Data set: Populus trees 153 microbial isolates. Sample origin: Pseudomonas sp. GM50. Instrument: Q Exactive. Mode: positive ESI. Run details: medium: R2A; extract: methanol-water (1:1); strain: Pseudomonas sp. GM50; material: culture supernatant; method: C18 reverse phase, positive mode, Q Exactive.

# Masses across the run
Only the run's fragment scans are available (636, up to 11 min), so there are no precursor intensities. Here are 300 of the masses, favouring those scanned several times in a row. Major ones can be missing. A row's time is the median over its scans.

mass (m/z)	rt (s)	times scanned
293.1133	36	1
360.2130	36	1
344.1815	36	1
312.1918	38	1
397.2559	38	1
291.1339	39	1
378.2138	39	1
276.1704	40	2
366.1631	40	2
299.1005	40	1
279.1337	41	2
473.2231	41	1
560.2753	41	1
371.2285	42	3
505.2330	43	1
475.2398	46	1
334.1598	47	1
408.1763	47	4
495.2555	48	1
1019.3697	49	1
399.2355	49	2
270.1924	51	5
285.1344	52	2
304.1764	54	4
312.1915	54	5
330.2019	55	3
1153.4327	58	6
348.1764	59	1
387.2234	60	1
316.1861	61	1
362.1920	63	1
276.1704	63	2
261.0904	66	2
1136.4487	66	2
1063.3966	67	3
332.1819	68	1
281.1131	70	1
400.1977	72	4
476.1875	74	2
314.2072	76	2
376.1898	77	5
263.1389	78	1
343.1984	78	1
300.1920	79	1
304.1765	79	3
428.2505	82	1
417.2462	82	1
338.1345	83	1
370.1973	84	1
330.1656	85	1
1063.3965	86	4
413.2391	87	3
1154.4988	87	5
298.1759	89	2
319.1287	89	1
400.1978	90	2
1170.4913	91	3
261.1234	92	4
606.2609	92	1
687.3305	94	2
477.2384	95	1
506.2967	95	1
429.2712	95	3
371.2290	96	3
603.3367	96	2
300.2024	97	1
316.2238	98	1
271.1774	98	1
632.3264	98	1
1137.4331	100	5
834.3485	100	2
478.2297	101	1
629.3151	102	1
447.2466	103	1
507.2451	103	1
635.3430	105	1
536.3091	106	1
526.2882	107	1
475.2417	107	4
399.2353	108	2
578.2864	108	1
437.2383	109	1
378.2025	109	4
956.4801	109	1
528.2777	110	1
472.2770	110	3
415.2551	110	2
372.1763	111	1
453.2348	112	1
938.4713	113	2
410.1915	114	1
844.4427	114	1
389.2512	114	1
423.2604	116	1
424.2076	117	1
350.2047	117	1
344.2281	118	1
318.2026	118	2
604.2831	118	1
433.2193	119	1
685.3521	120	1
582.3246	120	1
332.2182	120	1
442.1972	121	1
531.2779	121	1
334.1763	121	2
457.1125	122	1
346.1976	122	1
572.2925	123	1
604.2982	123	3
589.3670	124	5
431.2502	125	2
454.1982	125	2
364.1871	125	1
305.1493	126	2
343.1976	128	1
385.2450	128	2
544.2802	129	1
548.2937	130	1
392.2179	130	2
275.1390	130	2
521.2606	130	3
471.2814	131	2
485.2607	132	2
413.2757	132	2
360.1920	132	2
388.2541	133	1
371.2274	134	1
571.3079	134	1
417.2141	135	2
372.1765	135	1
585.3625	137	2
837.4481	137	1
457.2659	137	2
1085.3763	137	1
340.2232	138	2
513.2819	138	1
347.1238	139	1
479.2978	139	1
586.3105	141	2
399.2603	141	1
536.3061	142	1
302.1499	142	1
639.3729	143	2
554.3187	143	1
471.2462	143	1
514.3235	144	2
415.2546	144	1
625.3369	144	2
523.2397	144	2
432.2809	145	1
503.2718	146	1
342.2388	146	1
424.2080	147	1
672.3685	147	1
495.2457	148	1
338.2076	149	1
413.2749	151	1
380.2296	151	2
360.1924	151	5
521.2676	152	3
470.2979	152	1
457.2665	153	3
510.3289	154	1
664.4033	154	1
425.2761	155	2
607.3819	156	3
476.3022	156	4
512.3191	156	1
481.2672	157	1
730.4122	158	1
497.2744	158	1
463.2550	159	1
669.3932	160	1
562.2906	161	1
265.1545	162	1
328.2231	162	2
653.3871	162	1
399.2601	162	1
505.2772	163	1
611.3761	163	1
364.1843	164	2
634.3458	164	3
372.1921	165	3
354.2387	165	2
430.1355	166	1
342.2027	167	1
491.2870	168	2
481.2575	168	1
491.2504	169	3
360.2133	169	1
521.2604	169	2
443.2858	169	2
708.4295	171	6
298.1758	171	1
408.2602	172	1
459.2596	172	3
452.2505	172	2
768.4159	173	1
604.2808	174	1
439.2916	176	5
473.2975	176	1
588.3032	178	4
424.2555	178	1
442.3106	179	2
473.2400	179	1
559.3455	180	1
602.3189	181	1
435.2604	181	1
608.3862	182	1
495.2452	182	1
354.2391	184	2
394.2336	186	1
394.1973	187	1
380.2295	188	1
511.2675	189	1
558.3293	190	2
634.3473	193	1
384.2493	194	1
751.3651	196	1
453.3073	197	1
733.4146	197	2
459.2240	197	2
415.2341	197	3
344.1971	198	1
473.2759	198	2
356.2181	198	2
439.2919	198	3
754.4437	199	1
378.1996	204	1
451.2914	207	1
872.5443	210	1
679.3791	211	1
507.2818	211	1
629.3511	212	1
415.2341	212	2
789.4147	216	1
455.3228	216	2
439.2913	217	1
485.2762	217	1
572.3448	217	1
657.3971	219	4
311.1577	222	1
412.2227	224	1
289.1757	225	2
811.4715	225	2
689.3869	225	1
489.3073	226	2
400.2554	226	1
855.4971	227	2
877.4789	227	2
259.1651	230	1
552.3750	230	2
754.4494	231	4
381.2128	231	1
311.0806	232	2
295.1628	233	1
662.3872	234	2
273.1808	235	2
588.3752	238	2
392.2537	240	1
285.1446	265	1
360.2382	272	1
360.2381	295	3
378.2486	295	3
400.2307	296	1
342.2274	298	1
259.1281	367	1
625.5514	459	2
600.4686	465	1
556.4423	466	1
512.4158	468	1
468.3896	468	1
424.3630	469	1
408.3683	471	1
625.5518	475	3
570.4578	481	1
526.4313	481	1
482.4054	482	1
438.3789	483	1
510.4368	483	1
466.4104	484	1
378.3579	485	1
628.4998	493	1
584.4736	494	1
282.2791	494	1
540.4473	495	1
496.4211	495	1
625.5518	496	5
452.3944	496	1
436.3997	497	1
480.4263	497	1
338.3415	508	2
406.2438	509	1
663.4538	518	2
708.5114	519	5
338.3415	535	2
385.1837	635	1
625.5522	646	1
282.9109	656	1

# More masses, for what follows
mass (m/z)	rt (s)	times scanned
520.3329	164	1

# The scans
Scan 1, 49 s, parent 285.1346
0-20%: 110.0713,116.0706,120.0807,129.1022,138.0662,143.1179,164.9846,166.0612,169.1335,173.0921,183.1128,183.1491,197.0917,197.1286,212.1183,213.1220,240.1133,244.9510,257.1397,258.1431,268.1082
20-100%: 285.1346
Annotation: [M+H]+ of C15H16N4O2; a weak lead is CYCLO(-HIS-PHE), O=C1NC(Cc2cnc[nH]2)C(=O)NC1Cc1ccccc1 or something close to it. Estimated probability 0.65. Class: Carboxylic acids and derivatives.
Annotated peaks:
- 110.0713 C5H8N3+
- 116.0706 C5H10NO2+
- 120.0807 C8H10N+
- 138.0662 C6H8N3O+
- 166.0612 C7H8N3O2+
- 212.1183 C13H14N3+ (C2H3NO2 lost)
- 240.1133 C14H14N3O+ (CH3NO lost)
- 257.1397 C14H17N4O+ (CO lost)
- 268.1082 C15H14N3O2+ (NH3 lost)
- 285.1346 C15H17N4O2+ (precursor)

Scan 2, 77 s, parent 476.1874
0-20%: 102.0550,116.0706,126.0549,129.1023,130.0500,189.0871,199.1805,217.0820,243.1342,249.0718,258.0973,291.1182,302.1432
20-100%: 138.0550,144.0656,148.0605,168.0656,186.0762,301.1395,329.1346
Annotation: Level 3: C19H29N3O11 | [M+H]+ | (anNAM)-Ae or isomer | CC(=O)NC1C2OCC(O2)C(O)C1OC(C)C(=O)NC(C)C(=O)NC(CCC(=O)O)C(=O)O. (Organic acids and derivatives / Carboxylic acids and derivatives).
Annotated peaks:
- 102.0550 C4H8NO2+
- 116.0706 C5H10NO2+
- 126.0549 C6H8NO2+
- 130.0500 C5H8NO3+
- 138.0550 C7H8NO2+
- 144.0656 C6H10NO3+
- 148.0605 C5H10NO4+
- 168.0656 C8H10NO3+
- 186.0762 C8H12NO4+
- 258.0973 C11H16NO6+
- 301.1395 C13H21N2O6+
- 329.1346 C14H21N2O7+

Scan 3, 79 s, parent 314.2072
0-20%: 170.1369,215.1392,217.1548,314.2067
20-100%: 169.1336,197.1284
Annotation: Likely Pro-Val-Val, CC(C)C(NC(=O)C(NC(=O)C1CCCN1)C(C)C)C(=O)O or a close isomer (C15H27N3O4, [M+H]+). Estimated probability 0.79. Class: Polypeptides.
Annotated peaks:
- 169.1336 C9H17N2O+
- 197.1284 C10H17N2O2+
- 215.1392 C10H19N2O3+ (C5H9NO lost)
- 217.1548 C10H21N2O3+ (C5H7NO lost)
- 314.2067 C15H28N3O4+ (precursor)

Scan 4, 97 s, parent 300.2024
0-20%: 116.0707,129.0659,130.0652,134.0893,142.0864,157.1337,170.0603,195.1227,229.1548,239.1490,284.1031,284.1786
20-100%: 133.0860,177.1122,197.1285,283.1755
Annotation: Likely Hexaethylene glycol, OCCOCCOCCOCCOCCOCCO or a close isomer (C12H26O7, [M+NH4]+). Estimated probability 0.71.
Possible structures for C12H26O7 [M+NH4]+ (probability):
- Hexaethylene glycol, OCCOCCOCCOCCOCCOCCO: 47%
- other: 53%
Annotated peaks:
- 133.0860 C6H13O3+
- 195.1227 C8H19O5+
- 239.1490 C10H23O6+ (C2H7NO lost)
- 283.1755 C12H27O7+ (NH3 lost)

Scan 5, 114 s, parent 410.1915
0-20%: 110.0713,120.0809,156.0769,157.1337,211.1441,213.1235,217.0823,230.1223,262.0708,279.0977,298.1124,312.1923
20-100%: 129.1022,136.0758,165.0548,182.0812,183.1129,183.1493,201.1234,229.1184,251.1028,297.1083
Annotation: [M+H]+ of C19H27N3O7; a weak lead is Ile-Asp-Tyr, CCC(C)C(N)C(=O)NC(CC(=O)O)C(=O)NC(Cc1ccc(O)cc1)C(=O)O or something close to it. Estimated probability 0.51. Class: Polypeptides.
Annotated peaks:
- 110.0713 C5H8N3+
- 120.0809 C8H10N+
- 136.0758 C8H10NO+
- 156.0769 C6H10N3O2+
- 157.1337 C8H17N2O+
- 165.0548 C9H9O3+
- 182.0812 C9H12NO3+
- 183.1129 C9H15N2O2+
- 183.1493 C10H19N2O+
- 201.1234 C9H17N2O3+
- 211.1441 C11H19N2O2+
- 213.1235 C10H17N2O3+
- 217.0823 C8H13N2O5+
- 229.1184 C10H17N2O4+
- 251.1028 C12H15N2O4+
- 262.0708 C13H12NO5+
- 279.0977 C13H15N2O5+
- 297.1083 C13H17N2O6+
- 312.1923 C15H26N3O4+ (C4H2O3 lost)

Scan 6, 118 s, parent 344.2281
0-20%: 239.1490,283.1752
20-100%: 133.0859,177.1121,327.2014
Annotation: [M+NH4]+ of C14H30O8, probably heptaethylene glycol, OCCOCCOCCOCCOCCOCCOCCO. Estimated probability 0.80. Class: Organooxygen compounds.
Possible structures for C14H30O8 [M+NH4]+ (probability):
- heptaethylene glycol, OCCOCCOCCOCCOCCOCCOCCO: 80%
- other: 20%
Annotated peaks:
- 133.0859 C6H13O3+ (piece *CCOCCOCCO)
- 177.1121 C8H17O4+ (piece *CCOCCOCCOCCO)
- 239.1490 C10H23O6+ (piece *OCCOCCOCCOCCOCCO)
- 283.1752 C12H27O7+ (piece *OCCOCCOCCOCCOCCOCCO)
- 327.2014 C14H31O8+ (NH3 lost)

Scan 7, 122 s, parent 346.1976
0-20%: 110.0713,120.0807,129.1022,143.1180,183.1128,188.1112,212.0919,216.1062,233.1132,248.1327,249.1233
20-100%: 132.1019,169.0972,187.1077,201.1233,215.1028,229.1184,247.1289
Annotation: [M+H]+ of C15H27N3O6; a weak lead is Ile-Asp-Val, CCC(C)C(N)C(=O)NC(CC(=O)O)C(=O)NC(C(=O)O)C(C)C or something close to it. Estimated probability 0.51. Class: Polypeptides.
Annotated peaks:
- 110.0713 C5H8N3+
- 120.0807 C8H10N+
- 132.1019 C6H14NO2+
- 143.1180 C7H15N2O+
- 169.0972 C8H13N2O2+
- 183.1128 C9H15N2O2+
- 187.1077 C8H15N2O3+
- 201.1233 C9H17N2O3+
- 212.0919 C10H14NO4+
- 215.1028 C9H15N2O4+
- 229.1184 C10H17N2O4+
- 233.1132 C9H17N2O5+
- 247.1289 C10H19N2O5+ (C5H9NO lost)
- 249.1233 C13H17N2O3+

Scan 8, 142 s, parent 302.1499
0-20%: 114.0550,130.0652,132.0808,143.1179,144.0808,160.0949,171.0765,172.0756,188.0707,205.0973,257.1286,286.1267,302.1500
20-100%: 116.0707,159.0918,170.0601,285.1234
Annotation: [M+H]+ of C16H19N3O3. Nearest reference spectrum trp-pro, NC(Cc1c[nH]c2ccccc12)C(=O)N1CCCC1C(=O)O; the fit is partial, so an isomer is as likely. (Carboxylic acids and derivatives).
Annotated peaks:
- 132.0808 C9H10N+
- 144.0808 C10H10N+
- 159.0918 C10H11N2+
- 170.0601 C11H8NO+
- 257.1286 C15H17N2O2+ (CH3NO lost)
- 285.1234 C16H17N2O3+ (NH3 lost)
- 302.1500 C16H20N3O3+ (precursor)

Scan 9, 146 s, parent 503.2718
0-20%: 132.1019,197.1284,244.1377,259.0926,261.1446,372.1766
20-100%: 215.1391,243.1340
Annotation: [M+H]+ of C22H38N4O9; a weak lead is CC(C)CC(N)C(=O)NC(CCC(=O)O)C(=O)NC(CCC(=O)O)C(=O)NC(CC(C)C)C(=O)O or something close to it. Estimated probability 0.51. Class: Polypeptides.
Possible structures for C22H38N4O9 [M+H]+ (probability):
- CC(C)CC(N)C(=O)NC(CCC(=O)O)C(=O)NC(CCC(=O)O)C(=O)NC(CC(C)C)C(=O)O: 16%
- other: 84%
Annotated peaks:
- 132.1019 C6H14NO2+
- 197.1284 C10H17N2O2+
- 215.1391 C10H19N2O3+
- 243.1340 C11H19N2O4+
- 259.0926 C10H15N2O6+
- 261.1446 C11H21N2O5+
- 372.1766 C16H26N3O7+

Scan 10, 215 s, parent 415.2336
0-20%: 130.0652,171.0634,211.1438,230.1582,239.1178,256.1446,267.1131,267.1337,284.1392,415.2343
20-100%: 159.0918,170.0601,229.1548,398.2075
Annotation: [M+H]+ of C22H30N4O4; a weak lead is CCC(C)C(NC(=O)C1CCCN1C(=O)C(N)Cc1c[nH]c2ccccc12)C(=O)O or something close to it. Estimated probability 0.51.
Possible structures for C22H30N4O4 [M+H]+ (probability):
- CCC(C)C(NC(=O)C1CCCN1C(=O)C(N)Cc1c[nH]c2ccccc12)C(=O)O: 10%
- CC(C)CC(NC(=O)C1CCCN1C(=O)C(N)Cc1c[nH]c2ccccc12)C(=O)O: 6%
- other: 84%
Annotated peaks:
- 130.0652 C9H8N+
- 159.0918 C10H11N2+
- 170.0601 C11H8NO+
- 211.1438 C11H19N2O2+
- 229.1548 C11H21N2O3+
- 239.1178 C15H15N2O+
- 256.1446 C15H18N3O+
- 267.1131 C16H15N2O2+
- 267.1337 C13H19N2O4+
- 284.1392 C16H18N3O2+
- 398.2075 C22H28N3O4+ (NH3 lost)
- 415.2343 C22H31N4O4+ (precursor)

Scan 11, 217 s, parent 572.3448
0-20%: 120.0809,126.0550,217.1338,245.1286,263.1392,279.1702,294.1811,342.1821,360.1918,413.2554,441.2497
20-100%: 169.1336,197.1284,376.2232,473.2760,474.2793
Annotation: [M+H]+ of C30H45N5O6; a weak lead is CC(C)CC(NC(=O)C(Cc1ccccc1)NC(=O)C1CCCN1C(=O)C1CCCN1C(=O)C(N)C(C)C)C(=O)O or something close to it. Estimated probability 0.57. Class: Polypeptides.
Annotated peaks:
- 120.0809 C8H10N+
- 126.0550 C6H8NO2+
- 169.1336 C9H17N2O+
- 197.1284 C10H17N2O2+
- 217.1338 C13H17N2O+
- 245.1286 C14H17N2O2+
- 263.1392 C14H19N2O3+
- 279.1702 C15H23N2O3+
- 294.1811 C15H24N3O3+
- 342.1821 C19H24N3O3+
- 360.1918 C19H26N3O4+
- 376.2232 C20H30N3O4+
- 413.2554 C23H33N4O3+
- 441.2497 C24H33N4O4+
- 473.2760 C25H37N4O5+ (C5H9NO lost)

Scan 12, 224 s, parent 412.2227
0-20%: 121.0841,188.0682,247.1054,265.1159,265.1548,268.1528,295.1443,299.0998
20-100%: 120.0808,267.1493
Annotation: Likely Phe-Phe-Val, CC(C)C(NC(=O)C(Cc1ccccc1)NC(=O)C(N)Cc1ccccc1)C(=O)O or a close isomer (C23H29N3O4, [M+H]+). Estimated probability 0.73. Class: Carboxylic acids and derivatives.
Annotated peaks:
- 120.0808 C8H10N+
- 265.1548 C14H21N2O3+
- 267.1493 C17H19N2O+
- 295.1443 C18H19N2O2+

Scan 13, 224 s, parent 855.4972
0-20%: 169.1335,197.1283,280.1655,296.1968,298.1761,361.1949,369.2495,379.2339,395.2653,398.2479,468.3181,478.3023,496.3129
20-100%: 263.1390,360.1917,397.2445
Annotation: [M+H]+ of C43H66N8O10; a weak lead is CC(C)C(NC(=O)C(NC(=O)C1CCCN1C(=O)C(N)C(C)O)C(C)C)C(=O)NC(C(=O)N1CCCC1C(=O)N1CCCC1C(=O)NC(Cc1ccccc1)C(=O)O)C(C)C or something close to it. Estimated probability 0.63. Class: Polypeptides.
Annotated peaks:
- 169.1335 C9H17N2O+
- 197.1283 C10H17N2O2+
- 263.1390 C14H19N2O3+
- 280.1655 C14H22N3O3+
- 296.1968 C15H26N3O3+
- 298.1761 C14H24N3O4+
- 360.1917 C19H26N3O4+

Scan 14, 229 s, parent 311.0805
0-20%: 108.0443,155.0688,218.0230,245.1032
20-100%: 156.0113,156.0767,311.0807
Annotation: [M+H]+ of Sulfadimethoxine (C12H14N4O4S); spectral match. COc1nc(NS(=O)(=O)c2ccc(N)cc2)cc(OC)n1. (Benzenoids > Benzene and substituted derivatives).
Annotated peaks:
- 108.0443 C6H6NO+
- 156.0113 C6H6NO2S+ (piece *S(=O)(=O)c1ccc(N)cc1)
- 156.0767 C6H10N3O2+ (piece *Nc1cc(OC)nc(OC)n1)
- 218.0230 C6H8N3O4S+ (piece *S(=O)(=O)Nc1cc(OC)nc(OC)n1)
- 245.1032 C12H13N4O2+ (H2O2S lost)
- 311.0807 C12H15N4O4S+ (precursor)

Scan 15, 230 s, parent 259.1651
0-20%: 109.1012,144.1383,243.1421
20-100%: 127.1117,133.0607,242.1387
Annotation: C12H22N2O4, [M+H]+: CCCCCCCC(=O)NC(CC(N)=O)C(=O)O or an isomer (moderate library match).
Annotated peaks:
- 109.1012 C8H13+
- 127.1117 C8H15O+
- 133.0607 C4H9N2O3+
- 144.1383 C8H18NO+
- 242.1387 C12H20NO4+ (NH3 lost)

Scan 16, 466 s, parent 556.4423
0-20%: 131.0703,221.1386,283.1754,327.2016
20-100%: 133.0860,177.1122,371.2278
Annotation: [M+NH4]+ of C28H58O9; a weak lead is Octaethylene glycol monododecyl ether, CCCCCCCCCCCCOCCOCCOCCOCCOCCOCCOCCOCCO or something close to it. Estimated probability 0.68. Class: Organooxygen compounds.
Annotated peaks:
- 131.0703 C6H11O3+
- 133.0860 C6H13O3+
- 177.1122 C8H17O4+
- 221.1386 C10H21O5+
- 283.1754 C12H27O7+
- 327.2016 C14H31O8+
- 371.2278 C16H35O9+

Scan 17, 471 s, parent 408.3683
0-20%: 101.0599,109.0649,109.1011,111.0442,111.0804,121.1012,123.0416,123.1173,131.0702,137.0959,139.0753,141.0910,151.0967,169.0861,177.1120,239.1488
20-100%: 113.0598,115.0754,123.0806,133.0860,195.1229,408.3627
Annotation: [M+NH4]+ of C22H46O5; a weak lead is 2-[2-[2-(2-tetradecoxyethoxy)ethoxy]ethoxy]ethanol, CCCCCCCCCCCCCCOCCOCCOCCOCCO or something close to it. Estimated probability 0.65.
Annotated peaks:
- 101.0599 C5H9O2+
- 109.0649 C7H9O+
- 109.1011 C8H13+
- 111.0442 C6H7O2+
- 111.0804 C7H11O+
- 113.0598 C6H9O2+
- 115.0754 C6H11O2+
- 121.1012 C9H13+
- 123.0806 C8H11O+
- 123.1173 C9H15+
- 131.0702 C6H11O3+
- 137.0959 C9H13O+
- 139.0753 C8H11O2+
- 141.0910 C8H13O2+
- 151.0967 C6H15O4+
- 195.1229 C8H19O5+

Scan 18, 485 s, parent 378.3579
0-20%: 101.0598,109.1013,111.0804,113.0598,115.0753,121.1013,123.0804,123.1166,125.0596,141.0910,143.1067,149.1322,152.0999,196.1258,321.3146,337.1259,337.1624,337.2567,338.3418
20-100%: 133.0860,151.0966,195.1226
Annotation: [M+NH4]+ of C21H44O4; a weak lead is 2-[2-(2-pentadecoxyethoxy)ethoxy]ethanol, CCCCCCCCCCCCCCCOCCOCCOCCO or something close to it. Estimated probability 0.53.
Annotated peaks:
- 101.0598 C5H9O2+
- 109.1013 C8H13+
- 111.0804 C7H11O+
- 113.0598 C6H9O2+
- 115.0753 C6H11O2+
- 121.1013 C9H13+
- 123.0804 C8H11O+
- 123.1166 C9H15+
- 141.0910 C8H13O2+
- 143.1067 C8H15O2+
- 149.1322 C11H17+
- 151.0966 C6H15O4+

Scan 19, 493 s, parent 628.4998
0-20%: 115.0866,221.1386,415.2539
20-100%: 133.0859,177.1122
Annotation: [M+NH4]+ of C32H66O10; a weak lead is CCCCCCCCCCCCCCOCCOCCOCCOCCOCCOCCOCCOCCOCCO or something close to it. Estimated probability 0.51. Class: Organooxygen compounds.
Annotated peaks:
- 133.0859 C6H13O3+
- 177.1122 C8H17O4+
- 221.1386 C10H21O5+
- 415.2539 C18H39O10+

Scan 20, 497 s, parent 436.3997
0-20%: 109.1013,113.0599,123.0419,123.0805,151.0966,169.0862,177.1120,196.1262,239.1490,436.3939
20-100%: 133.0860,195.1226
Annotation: [M+NH4]+ of C24H50O5; a weak lead is 2-[2-[2-(2-hexadecoxyethoxy)ethoxy]ethoxy]ethanol, CCCCCCCCCCCCCCCCOCCOCCOCCOCCO or something close to it. Estimated probability 0.68. Class: Organooxygen compounds.
Annotated peaks:
- 109.1013 C8H13+
- 113.0599 C6H9O2+
- 123.0805 C8H11O+
- 151.0966 C6H15O4+
- 195.1226 C8H19O5+

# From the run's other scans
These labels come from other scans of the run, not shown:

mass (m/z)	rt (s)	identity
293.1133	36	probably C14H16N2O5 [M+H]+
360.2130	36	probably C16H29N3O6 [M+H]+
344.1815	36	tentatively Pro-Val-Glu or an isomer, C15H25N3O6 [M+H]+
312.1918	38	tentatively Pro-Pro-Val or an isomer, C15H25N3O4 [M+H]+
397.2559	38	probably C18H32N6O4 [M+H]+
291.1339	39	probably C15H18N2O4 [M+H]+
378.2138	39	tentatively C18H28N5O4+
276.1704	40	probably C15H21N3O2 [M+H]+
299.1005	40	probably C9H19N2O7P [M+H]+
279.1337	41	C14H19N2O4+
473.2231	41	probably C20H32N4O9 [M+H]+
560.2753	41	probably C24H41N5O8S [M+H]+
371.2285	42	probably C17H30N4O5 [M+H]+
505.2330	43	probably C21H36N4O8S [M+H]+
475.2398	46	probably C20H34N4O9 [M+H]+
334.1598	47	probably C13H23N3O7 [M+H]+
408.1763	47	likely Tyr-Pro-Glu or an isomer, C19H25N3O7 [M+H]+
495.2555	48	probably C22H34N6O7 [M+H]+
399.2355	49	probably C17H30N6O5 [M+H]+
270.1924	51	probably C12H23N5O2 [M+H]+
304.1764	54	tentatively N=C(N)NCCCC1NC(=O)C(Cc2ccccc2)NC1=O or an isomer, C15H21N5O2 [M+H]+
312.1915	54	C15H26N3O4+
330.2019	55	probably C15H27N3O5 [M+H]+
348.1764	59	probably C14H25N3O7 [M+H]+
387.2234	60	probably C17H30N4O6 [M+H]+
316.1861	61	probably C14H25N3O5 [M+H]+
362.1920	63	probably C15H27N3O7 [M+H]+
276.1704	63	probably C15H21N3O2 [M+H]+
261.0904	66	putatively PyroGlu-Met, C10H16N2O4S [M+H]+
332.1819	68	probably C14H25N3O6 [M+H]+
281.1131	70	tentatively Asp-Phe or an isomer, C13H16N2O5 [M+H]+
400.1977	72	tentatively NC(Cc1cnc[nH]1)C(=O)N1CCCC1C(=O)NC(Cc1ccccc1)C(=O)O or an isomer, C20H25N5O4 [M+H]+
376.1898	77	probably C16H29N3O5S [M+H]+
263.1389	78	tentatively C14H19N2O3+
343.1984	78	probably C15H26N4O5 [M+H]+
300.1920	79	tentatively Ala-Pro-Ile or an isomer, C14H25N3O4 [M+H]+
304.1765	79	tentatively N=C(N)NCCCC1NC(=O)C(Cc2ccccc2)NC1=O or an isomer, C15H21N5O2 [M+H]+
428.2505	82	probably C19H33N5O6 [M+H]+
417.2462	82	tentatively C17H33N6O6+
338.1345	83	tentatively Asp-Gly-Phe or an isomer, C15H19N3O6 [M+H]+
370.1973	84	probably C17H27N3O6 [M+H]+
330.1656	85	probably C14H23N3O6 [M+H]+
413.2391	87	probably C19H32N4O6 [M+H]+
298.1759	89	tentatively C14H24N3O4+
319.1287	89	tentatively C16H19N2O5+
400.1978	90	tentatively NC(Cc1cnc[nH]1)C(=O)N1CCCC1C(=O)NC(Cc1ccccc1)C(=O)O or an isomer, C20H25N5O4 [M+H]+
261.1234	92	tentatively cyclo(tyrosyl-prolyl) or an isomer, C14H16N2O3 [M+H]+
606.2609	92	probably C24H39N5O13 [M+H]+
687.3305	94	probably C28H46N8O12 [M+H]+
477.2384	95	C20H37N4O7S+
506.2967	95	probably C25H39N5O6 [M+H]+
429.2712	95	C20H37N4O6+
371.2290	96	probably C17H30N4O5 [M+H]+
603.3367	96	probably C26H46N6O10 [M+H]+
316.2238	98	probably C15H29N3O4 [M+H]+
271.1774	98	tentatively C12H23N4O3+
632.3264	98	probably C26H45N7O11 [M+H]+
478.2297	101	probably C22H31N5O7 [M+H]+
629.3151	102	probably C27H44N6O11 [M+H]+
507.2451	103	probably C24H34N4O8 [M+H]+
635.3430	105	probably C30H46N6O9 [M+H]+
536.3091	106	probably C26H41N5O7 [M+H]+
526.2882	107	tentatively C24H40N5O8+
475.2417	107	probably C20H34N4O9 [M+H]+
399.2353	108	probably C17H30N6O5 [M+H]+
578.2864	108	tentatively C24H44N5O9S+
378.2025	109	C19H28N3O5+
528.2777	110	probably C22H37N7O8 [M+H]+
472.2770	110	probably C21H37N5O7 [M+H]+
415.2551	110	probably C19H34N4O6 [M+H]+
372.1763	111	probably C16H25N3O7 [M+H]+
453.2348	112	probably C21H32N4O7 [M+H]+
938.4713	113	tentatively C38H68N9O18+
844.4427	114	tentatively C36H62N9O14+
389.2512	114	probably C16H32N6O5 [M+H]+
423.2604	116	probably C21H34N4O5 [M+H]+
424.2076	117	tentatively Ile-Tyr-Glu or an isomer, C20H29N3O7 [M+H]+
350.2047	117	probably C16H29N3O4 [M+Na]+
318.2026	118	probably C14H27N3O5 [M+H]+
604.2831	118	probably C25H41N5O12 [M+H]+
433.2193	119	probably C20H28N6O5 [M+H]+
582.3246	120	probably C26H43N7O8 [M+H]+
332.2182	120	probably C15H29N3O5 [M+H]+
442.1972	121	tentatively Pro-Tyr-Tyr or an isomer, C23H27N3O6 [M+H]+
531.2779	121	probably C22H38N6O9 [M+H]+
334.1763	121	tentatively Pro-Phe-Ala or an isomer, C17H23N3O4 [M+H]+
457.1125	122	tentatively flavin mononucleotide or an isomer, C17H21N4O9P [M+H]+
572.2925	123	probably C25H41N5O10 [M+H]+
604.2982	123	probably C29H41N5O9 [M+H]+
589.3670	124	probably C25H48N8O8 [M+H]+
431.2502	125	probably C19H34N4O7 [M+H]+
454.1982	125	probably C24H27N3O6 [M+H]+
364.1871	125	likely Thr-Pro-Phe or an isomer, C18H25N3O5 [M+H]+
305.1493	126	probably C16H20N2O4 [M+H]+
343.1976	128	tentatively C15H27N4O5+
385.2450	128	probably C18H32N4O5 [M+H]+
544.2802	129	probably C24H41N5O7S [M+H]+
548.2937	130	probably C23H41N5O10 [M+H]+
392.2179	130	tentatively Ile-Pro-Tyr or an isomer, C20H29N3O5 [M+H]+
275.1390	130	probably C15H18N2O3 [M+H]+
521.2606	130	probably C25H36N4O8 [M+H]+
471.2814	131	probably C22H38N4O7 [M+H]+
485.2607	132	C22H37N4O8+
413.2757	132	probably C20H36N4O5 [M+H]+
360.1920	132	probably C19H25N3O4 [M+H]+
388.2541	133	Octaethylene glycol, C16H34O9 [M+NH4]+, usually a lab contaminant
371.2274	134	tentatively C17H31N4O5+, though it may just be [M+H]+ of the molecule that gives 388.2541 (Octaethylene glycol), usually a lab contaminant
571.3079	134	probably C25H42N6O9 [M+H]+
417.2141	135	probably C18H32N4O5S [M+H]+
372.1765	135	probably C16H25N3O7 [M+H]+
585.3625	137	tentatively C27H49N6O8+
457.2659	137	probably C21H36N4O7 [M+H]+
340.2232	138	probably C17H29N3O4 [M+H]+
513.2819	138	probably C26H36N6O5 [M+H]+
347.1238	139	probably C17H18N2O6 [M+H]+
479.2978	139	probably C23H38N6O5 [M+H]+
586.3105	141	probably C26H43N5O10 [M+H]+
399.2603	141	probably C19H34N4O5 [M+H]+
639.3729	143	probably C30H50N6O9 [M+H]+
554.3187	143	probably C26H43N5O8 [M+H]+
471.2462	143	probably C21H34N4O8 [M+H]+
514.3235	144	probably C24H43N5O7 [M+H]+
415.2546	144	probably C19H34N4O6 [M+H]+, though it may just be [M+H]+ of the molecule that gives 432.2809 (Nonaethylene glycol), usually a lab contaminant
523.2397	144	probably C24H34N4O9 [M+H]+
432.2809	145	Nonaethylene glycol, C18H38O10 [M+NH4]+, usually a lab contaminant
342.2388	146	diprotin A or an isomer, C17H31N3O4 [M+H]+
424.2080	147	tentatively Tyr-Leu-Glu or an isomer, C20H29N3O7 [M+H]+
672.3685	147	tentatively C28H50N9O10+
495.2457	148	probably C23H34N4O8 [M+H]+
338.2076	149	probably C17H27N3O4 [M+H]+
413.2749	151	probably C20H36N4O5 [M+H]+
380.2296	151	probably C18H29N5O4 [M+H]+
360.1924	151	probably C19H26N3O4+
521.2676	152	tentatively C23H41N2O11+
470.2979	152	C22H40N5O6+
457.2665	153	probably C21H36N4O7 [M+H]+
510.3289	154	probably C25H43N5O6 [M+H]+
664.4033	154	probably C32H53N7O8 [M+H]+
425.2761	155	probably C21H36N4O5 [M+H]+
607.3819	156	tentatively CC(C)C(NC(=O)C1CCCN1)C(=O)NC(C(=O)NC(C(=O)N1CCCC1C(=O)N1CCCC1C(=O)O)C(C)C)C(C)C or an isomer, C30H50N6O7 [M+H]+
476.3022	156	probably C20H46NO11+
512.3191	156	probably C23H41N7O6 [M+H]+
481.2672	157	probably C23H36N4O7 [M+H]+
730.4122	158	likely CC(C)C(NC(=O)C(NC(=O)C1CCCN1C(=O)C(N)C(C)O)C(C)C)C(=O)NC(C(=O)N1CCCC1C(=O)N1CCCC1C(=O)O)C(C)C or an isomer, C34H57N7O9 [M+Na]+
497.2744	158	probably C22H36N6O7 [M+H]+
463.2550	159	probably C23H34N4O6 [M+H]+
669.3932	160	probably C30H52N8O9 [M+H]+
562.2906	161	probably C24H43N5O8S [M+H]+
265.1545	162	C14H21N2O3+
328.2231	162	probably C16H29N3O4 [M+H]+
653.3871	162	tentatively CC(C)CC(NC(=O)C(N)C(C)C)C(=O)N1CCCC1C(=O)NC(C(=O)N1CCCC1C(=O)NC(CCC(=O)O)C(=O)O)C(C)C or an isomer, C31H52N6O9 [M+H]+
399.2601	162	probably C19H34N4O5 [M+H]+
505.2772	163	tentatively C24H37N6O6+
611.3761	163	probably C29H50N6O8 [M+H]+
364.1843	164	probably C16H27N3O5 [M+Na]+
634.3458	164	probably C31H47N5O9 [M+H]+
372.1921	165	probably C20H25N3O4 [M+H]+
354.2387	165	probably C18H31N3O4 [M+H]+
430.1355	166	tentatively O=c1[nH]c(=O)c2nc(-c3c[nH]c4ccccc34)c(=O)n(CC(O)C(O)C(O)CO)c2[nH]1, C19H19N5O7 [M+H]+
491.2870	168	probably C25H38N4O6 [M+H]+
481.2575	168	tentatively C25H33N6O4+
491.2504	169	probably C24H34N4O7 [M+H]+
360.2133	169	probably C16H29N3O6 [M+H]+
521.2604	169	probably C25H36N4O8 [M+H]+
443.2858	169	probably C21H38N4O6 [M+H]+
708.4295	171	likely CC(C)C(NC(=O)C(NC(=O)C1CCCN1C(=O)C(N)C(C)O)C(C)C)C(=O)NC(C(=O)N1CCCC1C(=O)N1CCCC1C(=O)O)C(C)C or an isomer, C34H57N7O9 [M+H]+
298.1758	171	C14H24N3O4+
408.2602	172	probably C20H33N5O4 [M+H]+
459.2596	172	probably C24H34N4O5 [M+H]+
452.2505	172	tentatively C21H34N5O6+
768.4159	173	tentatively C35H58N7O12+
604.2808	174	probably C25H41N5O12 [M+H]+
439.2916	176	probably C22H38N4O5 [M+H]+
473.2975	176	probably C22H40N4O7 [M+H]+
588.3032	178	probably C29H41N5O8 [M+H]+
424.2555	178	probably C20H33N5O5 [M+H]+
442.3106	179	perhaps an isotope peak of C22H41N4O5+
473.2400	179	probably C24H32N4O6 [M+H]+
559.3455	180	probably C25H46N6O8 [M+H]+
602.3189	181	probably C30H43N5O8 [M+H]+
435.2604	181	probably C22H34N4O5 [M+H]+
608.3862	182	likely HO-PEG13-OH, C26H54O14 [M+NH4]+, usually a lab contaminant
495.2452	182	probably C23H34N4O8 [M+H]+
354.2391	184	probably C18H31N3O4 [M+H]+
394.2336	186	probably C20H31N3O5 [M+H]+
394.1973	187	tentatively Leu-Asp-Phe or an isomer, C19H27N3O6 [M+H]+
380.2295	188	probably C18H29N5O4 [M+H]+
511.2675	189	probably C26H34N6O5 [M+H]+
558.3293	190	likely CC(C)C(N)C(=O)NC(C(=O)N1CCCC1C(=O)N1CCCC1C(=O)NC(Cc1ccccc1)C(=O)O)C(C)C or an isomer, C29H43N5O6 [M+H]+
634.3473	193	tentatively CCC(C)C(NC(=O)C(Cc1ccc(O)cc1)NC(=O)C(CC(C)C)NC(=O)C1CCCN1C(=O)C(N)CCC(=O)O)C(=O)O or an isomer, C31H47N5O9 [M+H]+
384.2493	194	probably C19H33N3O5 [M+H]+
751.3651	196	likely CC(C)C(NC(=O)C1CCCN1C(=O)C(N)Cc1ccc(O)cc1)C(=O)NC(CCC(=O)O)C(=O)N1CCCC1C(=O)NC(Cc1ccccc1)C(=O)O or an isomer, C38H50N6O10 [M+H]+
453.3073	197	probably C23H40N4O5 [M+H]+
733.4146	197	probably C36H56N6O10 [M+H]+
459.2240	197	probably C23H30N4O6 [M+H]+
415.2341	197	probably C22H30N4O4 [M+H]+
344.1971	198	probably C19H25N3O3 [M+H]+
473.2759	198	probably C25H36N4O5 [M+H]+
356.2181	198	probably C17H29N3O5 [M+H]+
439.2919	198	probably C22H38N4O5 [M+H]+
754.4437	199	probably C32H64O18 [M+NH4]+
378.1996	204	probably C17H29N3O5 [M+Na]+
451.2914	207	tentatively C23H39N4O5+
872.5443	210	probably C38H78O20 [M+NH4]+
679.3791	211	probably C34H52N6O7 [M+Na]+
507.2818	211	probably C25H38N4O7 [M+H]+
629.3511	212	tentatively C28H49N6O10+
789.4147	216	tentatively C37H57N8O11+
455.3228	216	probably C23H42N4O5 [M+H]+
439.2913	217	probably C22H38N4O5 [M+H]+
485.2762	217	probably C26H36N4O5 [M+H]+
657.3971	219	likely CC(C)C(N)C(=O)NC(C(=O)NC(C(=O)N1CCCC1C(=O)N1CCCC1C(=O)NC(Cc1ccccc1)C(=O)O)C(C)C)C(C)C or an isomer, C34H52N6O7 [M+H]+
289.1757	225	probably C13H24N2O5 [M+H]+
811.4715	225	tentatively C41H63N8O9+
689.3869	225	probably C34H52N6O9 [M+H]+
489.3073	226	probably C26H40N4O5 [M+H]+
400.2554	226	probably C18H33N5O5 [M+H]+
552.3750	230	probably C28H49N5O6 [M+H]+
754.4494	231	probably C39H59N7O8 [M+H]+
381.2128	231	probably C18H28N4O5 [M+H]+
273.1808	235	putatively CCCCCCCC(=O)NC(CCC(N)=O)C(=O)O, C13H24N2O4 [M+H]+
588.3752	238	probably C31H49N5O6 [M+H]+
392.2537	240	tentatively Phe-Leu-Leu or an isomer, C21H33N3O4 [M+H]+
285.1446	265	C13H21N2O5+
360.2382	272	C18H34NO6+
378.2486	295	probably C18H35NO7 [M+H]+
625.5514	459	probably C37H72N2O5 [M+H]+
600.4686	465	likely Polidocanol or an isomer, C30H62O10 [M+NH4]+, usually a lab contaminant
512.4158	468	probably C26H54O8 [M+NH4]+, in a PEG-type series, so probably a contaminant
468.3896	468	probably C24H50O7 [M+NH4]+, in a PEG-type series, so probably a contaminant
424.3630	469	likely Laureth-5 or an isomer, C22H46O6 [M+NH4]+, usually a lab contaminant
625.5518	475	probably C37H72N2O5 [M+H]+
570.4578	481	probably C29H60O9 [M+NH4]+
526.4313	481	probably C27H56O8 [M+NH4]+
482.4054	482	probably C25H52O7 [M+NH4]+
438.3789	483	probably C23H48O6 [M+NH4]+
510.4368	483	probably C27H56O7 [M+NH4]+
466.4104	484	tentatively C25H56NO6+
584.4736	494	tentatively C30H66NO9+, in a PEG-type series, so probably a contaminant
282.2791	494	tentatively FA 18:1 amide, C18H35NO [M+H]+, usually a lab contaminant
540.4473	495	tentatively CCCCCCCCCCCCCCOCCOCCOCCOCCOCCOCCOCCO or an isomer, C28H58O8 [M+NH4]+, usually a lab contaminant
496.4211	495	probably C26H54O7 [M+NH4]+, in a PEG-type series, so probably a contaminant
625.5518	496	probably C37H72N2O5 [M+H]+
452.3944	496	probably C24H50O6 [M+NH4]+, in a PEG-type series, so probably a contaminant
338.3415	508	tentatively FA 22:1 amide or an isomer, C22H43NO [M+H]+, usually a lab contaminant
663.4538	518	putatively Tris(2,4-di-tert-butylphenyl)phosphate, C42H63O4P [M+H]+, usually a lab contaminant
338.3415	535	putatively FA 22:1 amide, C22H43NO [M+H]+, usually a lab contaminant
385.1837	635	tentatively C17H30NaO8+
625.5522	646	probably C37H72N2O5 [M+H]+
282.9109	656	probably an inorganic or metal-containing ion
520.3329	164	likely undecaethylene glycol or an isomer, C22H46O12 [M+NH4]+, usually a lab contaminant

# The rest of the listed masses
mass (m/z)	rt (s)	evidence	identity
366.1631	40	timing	probably [M+Na]+ of the molecule that gives 344.1815 (tentatively Pro-Val-Glu or an isomer)
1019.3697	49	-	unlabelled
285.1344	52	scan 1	tentatively CYCLO(-HIS-PHE) or an isomer, C15H16N4O2 [M+H]+
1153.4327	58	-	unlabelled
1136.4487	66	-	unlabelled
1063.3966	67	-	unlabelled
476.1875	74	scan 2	tentatively (anNAM)-Ae or an isomer, C19H29N3O11 [M+H]+
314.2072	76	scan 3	likely Pro-Val-Val or an isomer, C15H27N3O4 [M+H]+
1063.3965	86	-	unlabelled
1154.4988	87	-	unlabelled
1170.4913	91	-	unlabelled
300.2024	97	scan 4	likely Hexaethylene glycol or an isomer, C12H26O7 [M+NH4]+, usually a lab contaminant
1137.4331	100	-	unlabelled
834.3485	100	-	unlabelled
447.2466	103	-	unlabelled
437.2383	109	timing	probably [M+Na]+ of the molecule that gives 415.2551 (C19H34N4O6)
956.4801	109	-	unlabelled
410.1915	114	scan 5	tentatively Ile-Asp-Tyr or an isomer, C19H27N3O7 [M+H]+
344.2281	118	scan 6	likely heptaethylene glycol, C14H30O8 [M+NH4]+, usually a lab contaminant
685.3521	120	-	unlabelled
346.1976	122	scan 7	tentatively Ile-Asp-Val or an isomer, C15H27N3O6 [M+H]+
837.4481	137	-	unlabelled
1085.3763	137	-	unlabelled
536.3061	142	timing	probably [M+Na]+ of the molecule that gives 514.3235 (C24H43N5O7)
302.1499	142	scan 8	tentatively trp-pro or an isomer, C16H19N3O3 [M+H]+
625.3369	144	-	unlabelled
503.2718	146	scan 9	tentatively CC(C)CC(N)C(=O)NC(CCC(=O)O)C(=O)NC(CCC(=O)O)C(=O)NC(CC(C)C)C(=O)O or an isomer, C22H38N4O9 [M+H]+
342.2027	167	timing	probably [M+H]+ of the molecule that gives 364.1843 (C16H27N3O5)
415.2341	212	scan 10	tentatively CCC(C)C(NC(=O)C1CCCN1C(=O)C(N)Cc1c[nH]c2ccccc12)C(=O)O or an isomer, C22H30N4O4 [M+H]+
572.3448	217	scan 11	tentatively CC(C)CC(NC(=O)C(Cc1ccccc1)NC(=O)C1CCCN1C(=O)C1CCCN1C(=O)C(N)C(C)C)C(=O)O or an isomer, C30H45N5O6 [M+H]+
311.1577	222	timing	probably [M+Na]+ of the molecule that gives 289.1757 (C13H24N2O5)
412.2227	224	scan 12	likely Phe-Phe-Val or an isomer, C23H29N3O4 [M+H]+
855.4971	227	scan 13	tentatively CC(C)C(NC(=O)C(NC(=O)C1CCCN1C(=O)C(N)C(C)O)C(C)C)C(=O)NC(C(=O)N1CCCC1C(=O)N1CCCC1C(=O)NC(Cc1ccccc1)C(=O)O)C(C)C or an isomer, C43H66N8O10 [M+H]+
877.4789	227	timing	probably [M+Na]+ of the molecule that gives 855.4971 (C43H66N8O10)
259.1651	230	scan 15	tentatively CCCCCCCC(=O)NC(CC(N)=O)C(=O)O or an isomer, C12H22N2O4 [M+H]+
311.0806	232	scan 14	putatively Sulfadimethoxine, C12H14N4O4S [M+H]+, often an added standard
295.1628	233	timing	probably [M+Na]+ of the molecule that gives 273.1808 (putatively CCCCCCCC(=O)NC(CCC(N)=O)C(=O)O)
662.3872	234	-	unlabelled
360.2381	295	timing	probably [M+H-H2O]+ of the molecule that gives 378.2486 (C18H35NO7)
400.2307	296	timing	probably [M+Na]+ of the molecule that gives 378.2486 (C18H35NO7)
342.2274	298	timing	probably [M+H-2H2O]+ of the molecule that gives 378.2486 (C18H35NO7)
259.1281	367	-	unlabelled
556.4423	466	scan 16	tentatively Octaethylene glycol monododecyl ether or an isomer, C28H58O9 [M+NH4]+, usually a lab contaminant
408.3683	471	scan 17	tentatively 2-[2-[2-(2-tetradecoxyethoxy)ethoxy]ethoxy]ethanol or an isomer, C22H46O5 [M+NH4]+, usually a lab contaminant
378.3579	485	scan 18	tentatively 2-[2-(2-pentadecoxyethoxy)ethoxy]ethanol or an isomer, C21H44O4 [M+NH4]+, usually a lab contaminant
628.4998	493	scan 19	tentatively CCCCCCCCCCCCCCOCCOCCOCCOCCOCCOCCOCCOCCOCCO or an isomer, C32H66O10 [M+NH4]+, usually a lab contaminant
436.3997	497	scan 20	tentatively 2-[2-[2-(2-hexadecoxyethoxy)ethoxy]ethoxy]ethanol or an isomer, C24H50O5 [M+NH4]+, usually a lab contaminant
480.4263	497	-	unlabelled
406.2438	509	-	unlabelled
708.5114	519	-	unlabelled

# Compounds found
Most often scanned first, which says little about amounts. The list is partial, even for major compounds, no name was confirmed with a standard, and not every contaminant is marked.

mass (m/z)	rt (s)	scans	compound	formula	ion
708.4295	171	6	likely CC(C)C(NC(=O)C(NC(=O)C1CCCN1C(=O)C(N)C(C)O)C(C)C)C(=O)NC(C(=O)N1CCCC1C(=O)N1CCCC1C(=O)O)C(C)C or an isomer	C34H57N7O9	[M+H]+
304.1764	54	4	tentatively N=C(N)NCCCC1NC(=O)C(Cc2ccccc2)NC1=O or an isomer	C15H21N5O2	[M+H]+
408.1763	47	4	likely Tyr-Pro-Glu or an isomer	C19H25N3O7	[M+H]+
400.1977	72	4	tentatively NC(Cc1cnc[nH]1)C(=O)N1CCCC1C(=O)NC(Cc1ccccc1)C(=O)O or an isomer	C20H25N5O4	[M+H]+
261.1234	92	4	tentatively cyclo(tyrosyl-prolyl) or an isomer	C14H16N2O3	[M+H]+
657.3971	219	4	likely CC(C)C(N)C(=O)NC(C(=O)NC(C(=O)N1CCCC1C(=O)N1CCCC1C(=O)NC(Cc1ccccc1)C(=O)O)C(C)C)C(C)C or an isomer	C34H52N6O7	[M+H]+
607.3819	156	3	tentatively CC(C)C(NC(=O)C1CCCN1)C(=O)NC(C(=O)NC(C(=O)N1CCCC1C(=O)N1CCCC1C(=O)O)C(C)C)C(C)C or an isomer	C30H50N6O7	[M+H]+
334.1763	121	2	tentatively Pro-Phe-Ala or an isomer	C17H23N3O4	[M+H]+
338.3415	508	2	tentatively FA 22:1 amide or an isomer, usually a lab contaminant	C22H43NO	[M+H]+
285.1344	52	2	tentatively CYCLO(-HIS-PHE) or an isomer	C15H16N4O2	[M+H]+
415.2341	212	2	tentatively CCC(C)C(NC(=O)C1CCCN1C(=O)C(N)Cc1c[nH]c2ccccc12)C(=O)O or an isomer	C22H30N4O4	[M+H]+
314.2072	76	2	likely Pro-Val-Val or an isomer	C15H27N3O4	[M+H]+
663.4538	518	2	putatively Tris(2,4-di-tert-butylphenyl)phosphate, usually a lab contaminant	C42H63O4P	[M+H]+
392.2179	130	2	tentatively Ile-Pro-Tyr or an isomer	C20H29N3O5	[M+H]+
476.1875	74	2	tentatively (anNAM)-Ae or an isomer	C19H29N3O11	[M+H]+
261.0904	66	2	putatively PyroGlu-Met	C10H16N2O4S	[M+H]+
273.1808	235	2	putatively CCCCCCCC(=O)NC(CCC(N)=O)C(=O)O	C13H24N2O4	[M+H]+
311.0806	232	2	putatively Sulfadimethoxine, often an added standard	C12H14N4O4S	[M+H]+
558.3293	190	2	likely CC(C)C(N)C(=O)NC(C(=O)N1CCCC1C(=O)N1CCCC1C(=O)NC(Cc1ccccc1)C(=O)O)C(C)C or an isomer	C29H43N5O6	[M+H]+
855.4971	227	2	tentatively CC(C)C(NC(=O)C(NC(=O)C1CCCN1C(=O)C(N)C(C)O)C(C)C)C(=O)NC(C(=O)N1CCCC1C(=O)N1CCCC1C(=O)NC(Cc1ccccc1)C(=O)O)C(C)C or an isomer	C43H66N8O10	[M+H]+
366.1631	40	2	tentatively Pro-Val-Glu or an isomer	C15H25N3O6	probably [M+Na]+
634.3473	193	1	tentatively CCC(C)C(NC(=O)C(Cc1ccc(O)cc1)NC(=O)C(CC(C)C)NC(=O)C1CCCN1C(=O)C(N)CCC(=O)O)C(=O)O or an isomer	C31H47N5O9	[M+H]+
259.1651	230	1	tentatively CCCCCCCC(=O)NC(CC(N)=O)C(=O)O or an isomer	C12H22N2O4	[M+H]+
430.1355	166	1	tentatively O=c1[nH]c(=O)c2nc(-c3c[nH]c4ccccc34)c(=O)n(CC(O)C(O)C(O)CO)c2[nH]1	C19H19N5O7	[M+H]+
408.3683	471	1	tentatively 2-[2-[2-(2-tetradecoxyethoxy)ethoxy]ethoxy]ethanol or an isomer, usually a lab contaminant	C22H46O5	[M+NH4]+
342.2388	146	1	diprotin A or an isomer	C17H31N3O4	[M+H]+
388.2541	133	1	Octaethylene glycol, usually a lab contaminant	C16H34O9	[M+NH4]+
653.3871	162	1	tentatively CC(C)CC(NC(=O)C(N)C(C)C)C(=O)N1CCCC1C(=O)NC(C(=O)N1CCCC1C(=O)NC(CCC(=O)O)C(=O)O)C(C)C or an isomer	C31H52N6O9	[M+H]+
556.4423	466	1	tentatively Octaethylene glycol monododecyl ether or an isomer, usually a lab contaminant	C28H58O9	[M+NH4]+
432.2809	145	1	Nonaethylene glycol, usually a lab contaminant	C18H38O10	[M+NH4]+
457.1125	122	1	tentatively flavin mononucleotide or an isomer	C17H21N4O9P	[M+H]+
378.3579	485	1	tentatively 2-[2-(2-pentadecoxyethoxy)ethoxy]ethanol or an isomer, usually a lab contaminant	C21H44O4	[M+NH4]+
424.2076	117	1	tentatively Ile-Tyr-Glu or an isomer	C20H29N3O7	[M+H]+
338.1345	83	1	tentatively Asp-Gly-Phe or an isomer	C15H19N3O6	[M+H]+
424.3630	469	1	likely Laureth-5 or an isomer, usually a lab contaminant	C22H46O6	[M+NH4]+
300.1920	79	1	tentatively Ala-Pro-Ile or an isomer	C14H25N3O4	[M+H]+
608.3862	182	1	likely HO-PEG13-OH, usually a lab contaminant	C26H54O14	[M+NH4]+
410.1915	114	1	tentatively Ile-Asp-Tyr or an isomer	C19H27N3O7	[M+H]+
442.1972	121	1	tentatively Pro-Tyr-Tyr or an isomer	C23H27N3O6	[M+H]+
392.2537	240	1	tentatively Phe-Leu-Leu or an isomer	C21H33N3O4	[M+H]+
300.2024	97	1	likely Hexaethylene glycol or an isomer, usually a lab contaminant	C12H26O7	[M+NH4]+
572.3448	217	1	tentatively CC(C)CC(NC(=O)C(Cc1ccccc1)NC(=O)C1CCCN1C(=O)C1CCCN1C(=O)C(N)C(C)C)C(=O)O or an isomer	C30H45N5O6	[M+H]+
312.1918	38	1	tentatively Pro-Pro-Val or an isomer	C15H25N3O4	[M+H]+
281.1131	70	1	tentatively Asp-Phe or an isomer	C13H16N2O5	[M+H]+
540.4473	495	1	tentatively CCCCCCCCCCCCCCOCCOCCOCCOCCOCCOCCOCCO or an isomer, usually a lab contaminant	C28H58O8	[M+NH4]+
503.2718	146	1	tentatively CC(C)CC(N)C(=O)NC(CCC(=O)O)C(=O)NC(CCC(=O)O)C(=O)NC(CC(C)C)C(=O)O or an isomer	C22H38N4O9	[M+H]+
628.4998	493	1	tentatively CCCCCCCCCCCCCCOCCOCCOCCOCCOCCOCCOCCOCCOCCO or an isomer, usually a lab contaminant	C32H66O10	[M+NH4]+
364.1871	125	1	likely Thr-Pro-Phe or an isomer	C18H25N3O5	[M+H]+
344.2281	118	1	likely heptaethylene glycol, usually a lab contaminant	C14H30O8	[M+NH4]+
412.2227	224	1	likely Phe-Phe-Val or an isomer	C23H29N3O4	[M+H]+
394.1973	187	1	tentatively Leu-Asp-Phe or an isomer	C19H27N3O6	[M+H]+
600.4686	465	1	likely Polidocanol or an isomer, usually a lab contaminant	C30H62O10	[M+NH4]+
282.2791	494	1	tentatively FA 18:1 amide, usually a lab contaminant	C18H35NO	[M+H]+
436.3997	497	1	tentatively 2-[2-[2-(2-hexadecoxyethoxy)ethoxy]ethoxy]ethanol or an isomer, usually a lab contaminant	C24H50O5	[M+NH4]+
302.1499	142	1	tentatively trp-pro or an isomer	C16H19N3O3	[M+H]+
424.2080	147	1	tentatively Tyr-Leu-Glu or an isomer	C20H29N3O7	[M+H]+
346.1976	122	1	tentatively Ile-Asp-Val or an isomer	C15H27N3O6	[M+H]+
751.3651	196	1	likely CC(C)C(NC(=O)C1CCCN1C(=O)C(N)Cc1ccc(O)cc1)C(=O)NC(CCC(=O)O)C(=O)N1CCCC1C(=O)NC(Cc1ccccc1)C(=O)O or an isomer	C38H50N6O10	[M+H]+
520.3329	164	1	likely undecaethylene glycol or an isomer, usually a lab contaminant	C22H46O12	[M+NH4]+